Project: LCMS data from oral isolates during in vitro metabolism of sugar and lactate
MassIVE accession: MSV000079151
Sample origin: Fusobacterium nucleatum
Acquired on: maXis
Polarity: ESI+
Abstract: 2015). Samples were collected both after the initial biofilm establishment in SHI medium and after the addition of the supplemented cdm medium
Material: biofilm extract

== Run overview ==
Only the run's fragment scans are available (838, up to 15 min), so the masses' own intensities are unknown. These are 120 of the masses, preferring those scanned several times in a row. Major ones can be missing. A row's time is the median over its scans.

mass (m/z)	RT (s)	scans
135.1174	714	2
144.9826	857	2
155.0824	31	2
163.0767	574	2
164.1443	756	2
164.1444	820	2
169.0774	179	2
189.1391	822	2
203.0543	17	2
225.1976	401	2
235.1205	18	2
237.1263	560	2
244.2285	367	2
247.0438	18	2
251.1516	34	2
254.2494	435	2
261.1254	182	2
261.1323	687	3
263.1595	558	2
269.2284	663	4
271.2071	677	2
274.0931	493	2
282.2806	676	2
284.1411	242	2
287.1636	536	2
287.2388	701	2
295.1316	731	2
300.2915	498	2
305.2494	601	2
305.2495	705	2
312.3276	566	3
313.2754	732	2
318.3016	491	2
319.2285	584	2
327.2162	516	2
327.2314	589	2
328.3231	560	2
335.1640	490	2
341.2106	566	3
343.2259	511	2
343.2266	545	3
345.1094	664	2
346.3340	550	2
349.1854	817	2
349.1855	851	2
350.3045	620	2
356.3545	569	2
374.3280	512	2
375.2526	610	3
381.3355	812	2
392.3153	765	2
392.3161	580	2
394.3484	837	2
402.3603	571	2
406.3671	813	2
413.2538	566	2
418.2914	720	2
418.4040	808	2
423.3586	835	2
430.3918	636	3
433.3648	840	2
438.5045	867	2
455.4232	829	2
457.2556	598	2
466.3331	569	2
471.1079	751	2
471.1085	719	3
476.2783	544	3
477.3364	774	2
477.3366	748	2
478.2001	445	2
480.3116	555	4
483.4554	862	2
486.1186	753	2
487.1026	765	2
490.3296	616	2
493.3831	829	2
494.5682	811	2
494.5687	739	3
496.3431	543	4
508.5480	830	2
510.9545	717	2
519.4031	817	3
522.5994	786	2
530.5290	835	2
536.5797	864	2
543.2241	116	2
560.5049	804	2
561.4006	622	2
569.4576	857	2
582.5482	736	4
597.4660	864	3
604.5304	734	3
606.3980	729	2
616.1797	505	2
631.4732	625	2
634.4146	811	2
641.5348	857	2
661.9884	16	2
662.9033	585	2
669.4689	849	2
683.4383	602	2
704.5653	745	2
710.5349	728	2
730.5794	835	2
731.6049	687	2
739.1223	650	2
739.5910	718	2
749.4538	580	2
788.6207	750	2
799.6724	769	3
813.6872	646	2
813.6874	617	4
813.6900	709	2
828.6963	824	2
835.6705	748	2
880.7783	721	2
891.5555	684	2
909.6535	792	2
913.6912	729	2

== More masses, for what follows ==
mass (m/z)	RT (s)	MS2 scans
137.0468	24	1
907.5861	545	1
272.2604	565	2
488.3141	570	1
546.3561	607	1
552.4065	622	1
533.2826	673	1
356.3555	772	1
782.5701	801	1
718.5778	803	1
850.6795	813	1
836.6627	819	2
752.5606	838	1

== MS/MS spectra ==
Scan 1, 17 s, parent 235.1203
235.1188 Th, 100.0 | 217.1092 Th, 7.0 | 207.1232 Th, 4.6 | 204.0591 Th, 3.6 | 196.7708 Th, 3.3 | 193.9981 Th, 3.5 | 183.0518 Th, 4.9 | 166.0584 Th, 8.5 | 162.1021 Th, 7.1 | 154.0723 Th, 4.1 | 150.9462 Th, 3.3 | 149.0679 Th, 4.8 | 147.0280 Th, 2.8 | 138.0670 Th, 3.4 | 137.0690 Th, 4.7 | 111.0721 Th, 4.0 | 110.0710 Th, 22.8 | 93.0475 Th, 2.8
[M+H]+ of C11H14N4O2; best candidate, uncertain: Cyclo(his-pro), O=C1C(Cc2cnc[nH]2)N=C(O)C2CCCN12.

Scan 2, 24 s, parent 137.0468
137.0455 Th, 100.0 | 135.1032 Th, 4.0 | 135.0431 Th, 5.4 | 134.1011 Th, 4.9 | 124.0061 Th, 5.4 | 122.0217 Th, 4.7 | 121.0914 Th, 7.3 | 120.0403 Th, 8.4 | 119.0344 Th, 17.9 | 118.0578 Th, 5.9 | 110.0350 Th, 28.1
[M+H]+ of C5H4N4O; best candidate, uncertain: Allopurinol, Oc1ncnc2n[nH]cc12.
Possible structures for C5H4N4O [M+H]+ (probability):
  0.52 Allopurinol, Oc1ncnc2n[nH]cc12
  0.04 Hypoxanthine, Oc1ncnc2nc[nH]c12
  0.44 something else
Assigned peaks:
  m/z 110.0350 C4H4N3O+ (HCN lost)
  m/z 119.0344 C5H3N4+ (H2O lost)

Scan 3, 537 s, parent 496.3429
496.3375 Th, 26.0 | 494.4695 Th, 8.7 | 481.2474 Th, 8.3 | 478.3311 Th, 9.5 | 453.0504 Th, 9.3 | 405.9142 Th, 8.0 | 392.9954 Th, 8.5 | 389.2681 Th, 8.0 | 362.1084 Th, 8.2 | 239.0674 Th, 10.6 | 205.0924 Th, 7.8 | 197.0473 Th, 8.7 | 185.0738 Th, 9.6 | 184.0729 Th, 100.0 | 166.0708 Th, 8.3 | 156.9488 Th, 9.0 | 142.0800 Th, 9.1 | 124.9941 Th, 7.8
Lipid: LPC 16:0 (C24H50NO7P, [M+H]+). Branching and the place of the chain on the backbone are not determined.
Assigned peaks:
  m/z 184.0729 C5H15NO4P+
  m/z 478.3311 C24H49NO6P+ (H2O lost)
  m/z 496.3375 C24H51NO7P+ (precursor)

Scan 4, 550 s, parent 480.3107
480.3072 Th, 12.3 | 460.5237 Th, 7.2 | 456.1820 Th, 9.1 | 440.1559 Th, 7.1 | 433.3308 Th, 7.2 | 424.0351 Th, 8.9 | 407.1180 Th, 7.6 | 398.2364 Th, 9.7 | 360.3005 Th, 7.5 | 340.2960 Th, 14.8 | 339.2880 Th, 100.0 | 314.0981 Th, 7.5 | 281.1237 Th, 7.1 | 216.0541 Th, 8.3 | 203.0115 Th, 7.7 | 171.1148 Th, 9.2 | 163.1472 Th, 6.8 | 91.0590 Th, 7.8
LPE 18:1, C23H46NO7P, [M+H]+; lysophosphatidylethanolamine by its class-specific fragments. The chain is known only by its carbons and double bonds.
Assigned peaks:
  m/z 163.1472 C12H19+
  m/z 171.1148 C13H15+
  m/z 339.2880 C21H39O3+ (C2H8NO4P lost)
  m/z 480.3072 C23H47NO7P+ (precursor)

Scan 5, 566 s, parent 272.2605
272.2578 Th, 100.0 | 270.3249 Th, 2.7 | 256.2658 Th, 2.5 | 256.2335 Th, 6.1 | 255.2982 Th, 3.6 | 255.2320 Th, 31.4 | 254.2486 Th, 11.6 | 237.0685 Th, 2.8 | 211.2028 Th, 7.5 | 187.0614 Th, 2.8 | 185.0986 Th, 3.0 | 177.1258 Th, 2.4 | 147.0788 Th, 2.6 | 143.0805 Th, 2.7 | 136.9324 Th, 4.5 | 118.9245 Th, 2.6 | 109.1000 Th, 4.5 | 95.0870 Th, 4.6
Tentatively Myristoyl Ethanolamide, CCCCCCCCCCCCCC(=O)NCCO or a related isomer (C16H33NO2, [M+H]+).
Possible structures for C16H33NO2 [M+H]+ (probability):
  0.31 Myristoyl Ethanolamide, CCCCCCCCCCCCCC(=O)NCCO
  0.69 something else
Assigned peaks:
  m/z 95.0870 C7H11+
  m/z 109.1000 C8H13+
  m/z 211.2028 C14H27O+ (C2H7NO lost)
  m/z 254.2486 C16H32NO+ (H2O lost)
  m/z 255.2320 C16H31O2+ (NH3 lost)
  m/z 272.2578 C16H34NO2+ (precursor)

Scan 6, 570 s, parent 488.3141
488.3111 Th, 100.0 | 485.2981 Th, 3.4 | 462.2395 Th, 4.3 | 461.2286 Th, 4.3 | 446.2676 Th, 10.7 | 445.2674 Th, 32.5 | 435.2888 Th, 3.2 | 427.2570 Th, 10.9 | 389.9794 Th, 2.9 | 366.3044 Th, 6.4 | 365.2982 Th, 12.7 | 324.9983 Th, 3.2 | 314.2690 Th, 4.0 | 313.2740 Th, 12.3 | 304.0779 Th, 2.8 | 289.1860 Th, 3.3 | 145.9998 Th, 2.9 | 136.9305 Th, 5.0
A weak lead: LPE O-18:1, C23H48NO6P, [M+Na]+.
Assigned peaks:
  m/z 145.9998 C4H5NO3P+
  m/z 313.2740 C19H37O3+ (C4H11NNaO3P lost)
  m/z 314.2690 C18H36NO3+ (C5H12NaO3P lost)
  m/z 365.2982 C21H42NaO3+ (C2H6NO3P lost)
  m/z 427.2570 C21H41NaO5P+ (C2H7NO lost)
  m/z 445.2674 C21H43NaO6P+ (C2H5N lost)
  m/z 446.2676 C20H42NNaO6P+ (C3H6 lost)
  m/z 488.3111 C23H48NNaO6P+ (precursor)

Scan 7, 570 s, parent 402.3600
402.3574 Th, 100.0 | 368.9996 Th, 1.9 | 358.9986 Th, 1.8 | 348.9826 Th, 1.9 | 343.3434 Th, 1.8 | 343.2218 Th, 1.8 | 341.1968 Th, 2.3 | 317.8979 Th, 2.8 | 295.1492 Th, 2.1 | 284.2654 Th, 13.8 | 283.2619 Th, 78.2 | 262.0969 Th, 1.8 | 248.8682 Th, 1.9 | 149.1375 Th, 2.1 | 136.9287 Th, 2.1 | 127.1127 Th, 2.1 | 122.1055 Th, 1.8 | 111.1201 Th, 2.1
Tentatively 2-hexadecanoyloxyethyl-bis(2-hydroxyethyl)-methylazanium, CCCCCCCCCCCCCCCC(=O)OCC[N+](C)(CCO)CCO or a related isomer (C23H48NO4, [M]+). This scan alone may not settle the call.
Assigned peaks:
  m/z 283.2619 C18H35O2+ (C5H13NO2 lost)
  m/z 402.3574 C23H48NO4+ (precursor)

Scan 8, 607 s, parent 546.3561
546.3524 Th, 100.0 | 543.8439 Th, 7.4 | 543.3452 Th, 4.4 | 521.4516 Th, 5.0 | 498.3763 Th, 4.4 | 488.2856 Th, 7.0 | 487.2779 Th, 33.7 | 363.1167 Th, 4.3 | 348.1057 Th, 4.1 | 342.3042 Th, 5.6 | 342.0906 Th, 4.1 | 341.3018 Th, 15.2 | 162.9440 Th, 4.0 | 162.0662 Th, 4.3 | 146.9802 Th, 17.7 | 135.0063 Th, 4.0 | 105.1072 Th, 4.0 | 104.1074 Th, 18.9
A weak lead: LPC 18:0, C26H54NO7P, [M+Na]+.
Assigned peaks:
  m/z 104.1074 C5H14NO+
  m/z 146.9802 C2H5NaO4P+
  m/z 341.3018 C21H41O3+
  m/z 487.2779 C23H45NaO7P+ (C3H9N lost)
  m/z 546.3524 C26H54NNaO7P+ (precursor)

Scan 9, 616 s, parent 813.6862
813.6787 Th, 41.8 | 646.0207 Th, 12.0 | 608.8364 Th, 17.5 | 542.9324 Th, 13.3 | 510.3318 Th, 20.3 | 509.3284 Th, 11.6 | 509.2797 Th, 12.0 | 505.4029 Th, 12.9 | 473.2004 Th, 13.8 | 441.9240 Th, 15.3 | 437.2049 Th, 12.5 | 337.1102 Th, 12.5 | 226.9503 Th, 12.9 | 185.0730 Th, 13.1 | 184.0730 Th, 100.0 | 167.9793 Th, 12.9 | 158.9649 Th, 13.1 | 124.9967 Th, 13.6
sphingomyelin; SM 42:2;O2; C47H93N2O6P; [M+H]+.
Assigned peaks:
  m/z 124.9967 C4HN2O3+
  m/z 184.0730 C5H15NO4P+
  m/z 505.4029 C28H58O5P+
  m/z 813.6787 C47H94N2O6P+ (precursor)

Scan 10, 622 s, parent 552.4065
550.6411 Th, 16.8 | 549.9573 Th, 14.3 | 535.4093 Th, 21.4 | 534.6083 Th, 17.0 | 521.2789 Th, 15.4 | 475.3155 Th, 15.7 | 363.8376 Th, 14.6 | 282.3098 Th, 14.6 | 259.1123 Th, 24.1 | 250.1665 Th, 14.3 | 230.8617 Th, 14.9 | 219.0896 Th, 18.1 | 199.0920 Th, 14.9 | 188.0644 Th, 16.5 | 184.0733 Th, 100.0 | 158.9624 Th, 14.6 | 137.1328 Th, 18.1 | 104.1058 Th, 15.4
Lipid: LPC 20:0 (C28H58NO7P, [M+H]+). Branching and the place of the chain on the backbone are not determined.
Assigned peaks:
  m/z 104.1058 C5H14NO+
  m/z 137.1328 C10H17+
  m/z 475.3155 C25H48O6P+

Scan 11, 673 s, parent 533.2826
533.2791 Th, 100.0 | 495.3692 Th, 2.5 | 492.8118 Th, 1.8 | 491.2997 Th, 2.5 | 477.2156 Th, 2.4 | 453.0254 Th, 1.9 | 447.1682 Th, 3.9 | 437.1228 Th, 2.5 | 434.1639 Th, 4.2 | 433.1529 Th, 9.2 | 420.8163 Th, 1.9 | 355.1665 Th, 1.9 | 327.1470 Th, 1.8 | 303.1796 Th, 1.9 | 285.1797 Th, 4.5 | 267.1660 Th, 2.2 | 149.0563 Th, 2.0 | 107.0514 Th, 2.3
Tentatively 2-Anilino-3-methyl-6-(dibutylamino)fluoran, CCCCN(CCCC)c1ccc2c(c1)Oc1cc(C)c(Nc3ccccc3)cc1C21OC(=O)c2ccccc21 or a related isomer (C35H36N2O3, [M+H]+).

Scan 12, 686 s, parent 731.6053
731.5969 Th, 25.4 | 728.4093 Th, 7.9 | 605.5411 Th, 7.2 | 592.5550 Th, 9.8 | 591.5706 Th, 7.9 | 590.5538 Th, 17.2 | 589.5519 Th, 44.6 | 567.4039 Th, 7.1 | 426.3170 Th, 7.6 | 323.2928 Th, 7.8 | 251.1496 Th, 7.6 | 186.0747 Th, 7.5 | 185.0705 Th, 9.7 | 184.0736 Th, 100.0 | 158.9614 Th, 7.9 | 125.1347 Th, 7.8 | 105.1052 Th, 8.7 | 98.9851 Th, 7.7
SM 36:1;O2, C41H83N2O6P, [M+H]+; sphingomyelin by its class-specific fragments.
Assigned peaks:
  m/z 98.9851 H4O4P+
  m/z 323.2928 C21H39O2+
  m/z 731.5969 C41H84N2O6P+ (precursor)

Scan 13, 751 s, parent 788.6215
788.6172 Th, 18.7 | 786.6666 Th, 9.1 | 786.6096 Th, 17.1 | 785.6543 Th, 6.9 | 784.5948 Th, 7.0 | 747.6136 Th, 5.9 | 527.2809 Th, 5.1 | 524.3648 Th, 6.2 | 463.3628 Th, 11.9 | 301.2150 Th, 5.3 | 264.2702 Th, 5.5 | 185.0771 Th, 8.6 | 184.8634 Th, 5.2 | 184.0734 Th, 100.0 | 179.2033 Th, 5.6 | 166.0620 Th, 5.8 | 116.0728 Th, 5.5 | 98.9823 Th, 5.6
Lipid: PC 36:1 (C44H86NO8P, [M+H]+).
Assigned peaks:
  m/z 98.9823 H4O4P+
  m/z 166.0620 C5H13NO3P+
  m/z 264.2702 C18H34N+
  m/z 301.2150 C20H29O2+
  m/z 524.3648 C26H55NO7P+
  m/z 788.6172 C44H87NO8P+ (precursor)

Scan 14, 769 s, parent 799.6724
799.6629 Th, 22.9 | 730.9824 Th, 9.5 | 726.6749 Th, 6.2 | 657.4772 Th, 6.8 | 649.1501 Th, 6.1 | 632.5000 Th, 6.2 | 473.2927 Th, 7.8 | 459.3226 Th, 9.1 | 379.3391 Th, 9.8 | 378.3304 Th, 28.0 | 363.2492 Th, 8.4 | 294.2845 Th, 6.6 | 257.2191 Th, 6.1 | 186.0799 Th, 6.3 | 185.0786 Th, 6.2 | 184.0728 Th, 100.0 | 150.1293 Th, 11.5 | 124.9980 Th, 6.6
[M+H]+ of SM 41:2;O2, C46H91N2O6P (rule-based lipid annotation). Only the total of carbons and double bonds is known.
Assigned peaks:
  m/z 150.1293 C10H16N+
  m/z 184.0728 C5H15NO4P+
  m/z 257.2191 C14H29N2O2+
  m/z 379.3391 C28H43+
  m/z 459.3226 C25H48O5P+
  m/z 632.5000 C35H71NO6P+ (C11H21N lost)
  m/z 799.6629 C46H92N2O6P+ (precursor)

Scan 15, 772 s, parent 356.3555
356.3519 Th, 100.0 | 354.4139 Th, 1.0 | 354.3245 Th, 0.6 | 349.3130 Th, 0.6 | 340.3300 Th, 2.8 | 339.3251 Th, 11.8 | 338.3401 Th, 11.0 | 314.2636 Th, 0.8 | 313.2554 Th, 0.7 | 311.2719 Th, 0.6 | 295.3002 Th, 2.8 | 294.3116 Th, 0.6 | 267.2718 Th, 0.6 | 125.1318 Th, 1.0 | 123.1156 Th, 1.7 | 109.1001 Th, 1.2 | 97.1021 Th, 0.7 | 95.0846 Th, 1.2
Formula C22H45NO2, ion [M+H]+. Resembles Arachidoyl Ethanolamide (CCCCCCCCCCCCCCCCCCCC(=O)NCCO) but not peak for peak; possibly an isomer. Lipid shorthand: NAE 20:0. Chain isomers are possible.
Assigned peaks:
  m/z 95.0846 C7H11+
  m/z 97.1021 C7H13+
  m/z 109.1001 C8H13+
  m/z 295.3002 C20H39O+ (C2H7NO lost)
  m/z 338.3401 C22H44NO+ (H2O lost)
  m/z 339.3251 C22H43O2+ (NH3 lost)
  m/z 356.3519 C22H46NO2+ (precursor)

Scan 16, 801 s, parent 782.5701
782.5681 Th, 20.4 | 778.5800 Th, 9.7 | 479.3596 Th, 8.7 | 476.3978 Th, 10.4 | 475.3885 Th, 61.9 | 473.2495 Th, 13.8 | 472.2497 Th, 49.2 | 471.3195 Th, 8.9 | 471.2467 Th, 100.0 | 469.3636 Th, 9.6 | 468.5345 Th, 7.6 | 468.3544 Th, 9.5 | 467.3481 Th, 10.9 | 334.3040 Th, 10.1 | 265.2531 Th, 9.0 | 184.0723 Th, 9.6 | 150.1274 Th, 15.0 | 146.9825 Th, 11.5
A weak lead: PC 36:4, C44H80NO8P, [M+H]+. This scan alone may not settle the call.
Assigned peaks:
  m/z 146.9825 C4H4O4P+
  m/z 150.1274 C10H16N+
  m/z 184.0723 C5H15NO4P+
  m/z 265.2531 C18H33O+
  m/z 467.3481 C24H52O6P+
  m/z 471.2467 C24H40O7P+
  m/z 471.3195 C26H48O5P+
  m/z 475.3885 C27H56O4P+
  m/z 782.5681 C44H81NO8P+ (precursor)

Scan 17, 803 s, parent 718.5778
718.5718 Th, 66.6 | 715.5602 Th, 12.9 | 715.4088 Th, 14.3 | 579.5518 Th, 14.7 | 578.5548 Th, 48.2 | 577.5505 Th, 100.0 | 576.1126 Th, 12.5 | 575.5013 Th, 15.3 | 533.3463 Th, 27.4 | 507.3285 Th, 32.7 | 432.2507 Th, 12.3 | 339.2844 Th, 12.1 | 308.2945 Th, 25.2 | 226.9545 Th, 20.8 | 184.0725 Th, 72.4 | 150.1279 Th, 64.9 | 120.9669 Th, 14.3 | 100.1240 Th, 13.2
ether phosphatidylcholine; PC O-32:1; C40H80NO7P; [M+H]+.
Assigned peaks:
  m/z 120.9669 C2H2O4P+
  m/z 150.1279 C10H16N+
  m/z 184.0725 C5H15NO4P+
  m/z 308.2945 C20H38NO+
  m/z 575.5013 C37H67O4+
  m/z 577.5505 C38H73O3+ (C2H8NO4P lost)
  m/z 718.5718 C40H81NO7P+ (precursor)

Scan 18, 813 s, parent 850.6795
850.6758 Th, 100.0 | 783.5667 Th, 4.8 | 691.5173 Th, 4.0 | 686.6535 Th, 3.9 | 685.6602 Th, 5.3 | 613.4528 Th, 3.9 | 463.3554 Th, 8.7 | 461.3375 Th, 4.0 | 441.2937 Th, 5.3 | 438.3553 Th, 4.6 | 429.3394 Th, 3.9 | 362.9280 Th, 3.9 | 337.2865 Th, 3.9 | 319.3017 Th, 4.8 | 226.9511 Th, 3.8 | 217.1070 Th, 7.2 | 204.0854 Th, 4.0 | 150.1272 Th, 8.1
A weak lead: HexCer 42:1;O3, C48H93NO9, [M+Na]+. Another ion of the same compound would help confirm this.
Assigned peaks:
  m/z 150.1272 C10H16N+
  m/z 217.1070 C10H17O5+
  m/z 319.3017 C22H39O+
  m/z 691.5173 C39H72NaO8+ (C9H21NO lost)
  m/z 850.6758 C48H93NNaO9+ (precursor)

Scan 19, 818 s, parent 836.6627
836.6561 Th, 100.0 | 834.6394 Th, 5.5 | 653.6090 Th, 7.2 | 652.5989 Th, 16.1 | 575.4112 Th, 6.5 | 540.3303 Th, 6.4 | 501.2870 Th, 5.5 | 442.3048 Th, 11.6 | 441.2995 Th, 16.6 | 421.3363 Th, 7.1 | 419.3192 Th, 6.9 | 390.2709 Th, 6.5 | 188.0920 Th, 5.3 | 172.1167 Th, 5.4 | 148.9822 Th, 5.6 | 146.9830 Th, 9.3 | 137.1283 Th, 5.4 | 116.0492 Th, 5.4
A weak lead: HexCer 41:1;O3, C47H91NO9, [M+Na]+. Another ion of the same compound would help confirm this.
Assigned peaks:
  m/z 116.0492 C8H6N+
  m/z 188.0920 C8H14NO4+
  m/z 653.6090 C41H81O5+ (C6H10NNaO4 lost)
  m/z 836.6561 C47H91NNaO9+ (precursor)

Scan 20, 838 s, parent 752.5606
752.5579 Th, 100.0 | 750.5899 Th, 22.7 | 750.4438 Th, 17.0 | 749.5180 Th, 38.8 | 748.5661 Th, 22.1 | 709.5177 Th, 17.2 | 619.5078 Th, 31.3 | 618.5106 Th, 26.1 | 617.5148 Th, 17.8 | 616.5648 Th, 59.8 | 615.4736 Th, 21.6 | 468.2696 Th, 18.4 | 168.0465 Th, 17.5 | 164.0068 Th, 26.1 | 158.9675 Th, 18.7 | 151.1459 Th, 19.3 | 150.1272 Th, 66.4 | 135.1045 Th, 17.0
A weak lead: PE O-36:2, C41H80NO7P, [M+Na]+. Another ion of the same compound would help confirm this.
Assigned peaks:
  m/z 150.1272 C10H16N+
  m/z 164.0068 C2H8NNaO4P+
  m/z 709.5177 C39H75NaO7P+ (C2H5N lost)
  m/z 752.5579 C41H80NNaO7P+ (precursor)

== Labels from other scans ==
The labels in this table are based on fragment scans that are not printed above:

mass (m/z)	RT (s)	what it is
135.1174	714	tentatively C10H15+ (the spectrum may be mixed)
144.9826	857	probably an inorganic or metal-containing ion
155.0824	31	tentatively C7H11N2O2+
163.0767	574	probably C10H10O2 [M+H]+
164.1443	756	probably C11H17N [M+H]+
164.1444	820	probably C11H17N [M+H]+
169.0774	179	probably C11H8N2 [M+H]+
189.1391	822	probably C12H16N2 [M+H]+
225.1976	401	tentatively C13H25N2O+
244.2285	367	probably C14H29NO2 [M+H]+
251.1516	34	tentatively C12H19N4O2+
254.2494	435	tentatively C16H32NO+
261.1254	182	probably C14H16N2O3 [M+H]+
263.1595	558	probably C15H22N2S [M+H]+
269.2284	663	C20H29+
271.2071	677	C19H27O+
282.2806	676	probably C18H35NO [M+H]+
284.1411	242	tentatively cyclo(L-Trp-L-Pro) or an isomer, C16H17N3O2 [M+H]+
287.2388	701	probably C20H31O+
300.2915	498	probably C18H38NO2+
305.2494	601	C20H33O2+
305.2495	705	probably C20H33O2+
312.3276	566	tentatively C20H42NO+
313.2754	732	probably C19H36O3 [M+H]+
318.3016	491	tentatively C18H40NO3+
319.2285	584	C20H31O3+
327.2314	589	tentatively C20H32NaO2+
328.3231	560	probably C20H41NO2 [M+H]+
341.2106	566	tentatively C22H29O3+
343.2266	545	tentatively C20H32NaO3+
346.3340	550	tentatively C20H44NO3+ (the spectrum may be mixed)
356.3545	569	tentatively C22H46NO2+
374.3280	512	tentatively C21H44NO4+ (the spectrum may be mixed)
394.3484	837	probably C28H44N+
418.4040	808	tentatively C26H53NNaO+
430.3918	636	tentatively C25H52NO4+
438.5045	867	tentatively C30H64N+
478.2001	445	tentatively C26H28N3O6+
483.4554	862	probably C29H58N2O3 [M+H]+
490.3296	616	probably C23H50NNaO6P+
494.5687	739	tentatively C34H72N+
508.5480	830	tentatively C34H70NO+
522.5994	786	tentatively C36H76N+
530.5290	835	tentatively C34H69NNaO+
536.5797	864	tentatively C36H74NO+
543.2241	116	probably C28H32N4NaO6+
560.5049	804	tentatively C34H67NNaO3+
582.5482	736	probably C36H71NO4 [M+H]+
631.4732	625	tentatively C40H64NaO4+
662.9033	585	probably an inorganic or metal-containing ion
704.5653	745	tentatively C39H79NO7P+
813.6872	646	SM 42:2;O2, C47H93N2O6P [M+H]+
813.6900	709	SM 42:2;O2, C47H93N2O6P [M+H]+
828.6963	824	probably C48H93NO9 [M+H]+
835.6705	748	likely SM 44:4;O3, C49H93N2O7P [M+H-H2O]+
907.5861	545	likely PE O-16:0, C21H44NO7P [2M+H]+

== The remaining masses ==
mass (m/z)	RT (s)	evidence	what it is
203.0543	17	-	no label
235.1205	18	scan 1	tentatively Cyclo(his-pro), C11H14N4O2 [M+H]+
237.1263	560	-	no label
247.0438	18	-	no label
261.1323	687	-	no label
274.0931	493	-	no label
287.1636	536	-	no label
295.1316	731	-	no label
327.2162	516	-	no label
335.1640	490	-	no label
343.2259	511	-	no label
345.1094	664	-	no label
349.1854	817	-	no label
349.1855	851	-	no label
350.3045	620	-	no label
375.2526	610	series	probably a PEG-type polymer or detergent, one of a series 44.026 Da apart in neutral mass
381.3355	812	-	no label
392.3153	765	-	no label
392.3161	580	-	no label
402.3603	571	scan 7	tentatively 2-hexadecanoyloxyethyl-bis(2-hydroxyethyl)-methylazanium or an isomer, C23H48NO4 [M]+, usually a lab contaminant
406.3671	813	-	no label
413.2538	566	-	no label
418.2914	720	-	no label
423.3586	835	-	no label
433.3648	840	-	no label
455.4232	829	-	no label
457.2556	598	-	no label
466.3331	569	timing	probably [M+H]+ of the molecule that gives 488.3141 (tentatively LPE O-18:1)
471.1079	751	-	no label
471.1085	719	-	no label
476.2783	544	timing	probably [M+Na]+ of the molecule that gives 907.5861 (likely PE O-16:0)
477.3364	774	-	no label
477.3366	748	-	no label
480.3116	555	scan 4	LPE 18:1, C23H46NO7P [M+H]+
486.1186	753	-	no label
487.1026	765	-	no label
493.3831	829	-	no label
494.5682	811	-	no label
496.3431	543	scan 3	LPC 16:0, C24H50NO7P [M+H]+
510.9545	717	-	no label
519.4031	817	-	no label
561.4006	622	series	probably a PEG-type polymer or detergent, one of a series 44.026 Da apart in neutral mass
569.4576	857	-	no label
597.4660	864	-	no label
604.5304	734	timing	probably [M+Na]+ of the molecule that gives 582.5482 (C36H71NO4)
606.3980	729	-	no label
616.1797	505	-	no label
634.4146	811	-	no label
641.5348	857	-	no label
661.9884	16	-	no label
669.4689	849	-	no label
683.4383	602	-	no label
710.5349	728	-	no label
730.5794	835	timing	probably [M+H]+ of the molecule that gives 752.5606 (tentatively PE O-36:2)
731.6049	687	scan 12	SM 36:1;O2, C41H83N2O6P [M+H]+
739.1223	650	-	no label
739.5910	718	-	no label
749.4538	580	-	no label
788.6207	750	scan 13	PC 36:1, C44H86NO8P [M+H]+
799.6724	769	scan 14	SM 41:2;O2, C46H91N2O6P [M+H]+
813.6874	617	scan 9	SM 42:2;O2, C47H93N2O6P [M+H]+
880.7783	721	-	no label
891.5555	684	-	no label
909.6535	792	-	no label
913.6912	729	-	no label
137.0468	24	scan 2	tentatively Allopurinol, C5H4N4O [M+H]+
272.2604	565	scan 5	tentatively Myristoyl Ethanolamide or an isomer, C16H33NO2 [M+H]+
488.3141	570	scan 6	tentatively LPE O-18:1, C23H48NO6P [M+Na]+
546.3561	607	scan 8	tentatively LPC 18:0, C26H54NO7P [M+Na]+
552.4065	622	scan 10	LPC 20:0, C28H58NO7P [M+H]+
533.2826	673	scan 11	tentatively 2-Anilino-3-methyl-6-(dibutylamino)fluoran or an isomer, C35H36N2O3 [M+H]+, usually a lab contaminant
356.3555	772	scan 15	tentatively Arachidoyl Ethanolamide or an isomer, C22H45NO2 [M+H]+
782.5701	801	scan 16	tentatively PC 36:4, C44H80NO8P [M+H]+
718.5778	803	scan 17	PC O-32:1, C40H80NO7P [M+H]+
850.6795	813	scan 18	tentatively HexCer 42:1;O3, C48H93NO9 [M+Na]+
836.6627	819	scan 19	tentatively HexCer 41:1;O3, C47H91NO9 [M+Na]+
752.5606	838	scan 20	tentatively PE O-36:2, C41H80NO7P [M+Na]+

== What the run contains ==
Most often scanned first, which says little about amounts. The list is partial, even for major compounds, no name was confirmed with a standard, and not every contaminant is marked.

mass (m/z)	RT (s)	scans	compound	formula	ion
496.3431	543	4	LPC 16:0	C24H50NO7P	[M+H]+
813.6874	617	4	SM 42:2;O2	C47H93N2O6P	[M+H]+
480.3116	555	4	LPE 18:1	C23H46NO7P	[M+H]+
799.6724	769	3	SM 41:2;O2	C46H91N2O6P	[M+H]+
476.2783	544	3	likely PE O-16:0	C21H44NO7P	probably [M+Na]+
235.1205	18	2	tentatively Cyclo(his-pro)	C11H14N4O2	[M+H]+
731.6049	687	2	SM 36:1;O2	C41H83N2O6P	[M+H]+
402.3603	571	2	tentatively 2-hexadecanoyloxyethyl-bis(2-hydroxyethyl)-methylazanium or an isomer, usually a lab contaminant	C23H48NO4	[M]+
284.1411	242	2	tentatively cyclo(L-Trp-L-Pro) or an isomer	C16H17N3O2	[M+H]+
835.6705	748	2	likely SM 44:4;O3	C49H93N2O7P	[M+H-H2O]+
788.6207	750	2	PC 36:1	C44H86NO8P	[M+H]+
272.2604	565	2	tentatively Myristoyl Ethanolamide or an isomer	C16H33NO2	[M+H]+
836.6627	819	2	tentatively HexCer 41:1;O3	C47H91NO9	[M+Na]+
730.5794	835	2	tentatively PE O-36:2	C41H80NO7P	probably [M+H]+
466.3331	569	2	tentatively LPE O-18:1	C23H48NO6P	probably [M+H]+
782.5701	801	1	tentatively PC 36:4	C44H80NO8P	[M+H]+
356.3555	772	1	tentatively Arachidoyl Ethanolamide or an isomer	C22H45NO2	[M+H]+
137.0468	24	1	tentatively Allopurinol	C5H4N4O	[M+H]+
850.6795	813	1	tentatively HexCer 42:1;O3	C48H93NO9	[M+Na]+
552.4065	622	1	LPC 20:0	C28H58NO7P	[M+H]+
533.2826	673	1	tentatively 2-Anilino-3-methyl-6-(dibutylamino)fluoran or an isomer, usually a lab contaminant	C35H36N2O3	[M+H]+
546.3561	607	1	tentatively LPC 18:0	C26H54NO7P	[M+Na]+
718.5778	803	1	PC O-32:1	C40H80NO7P	[M+H]+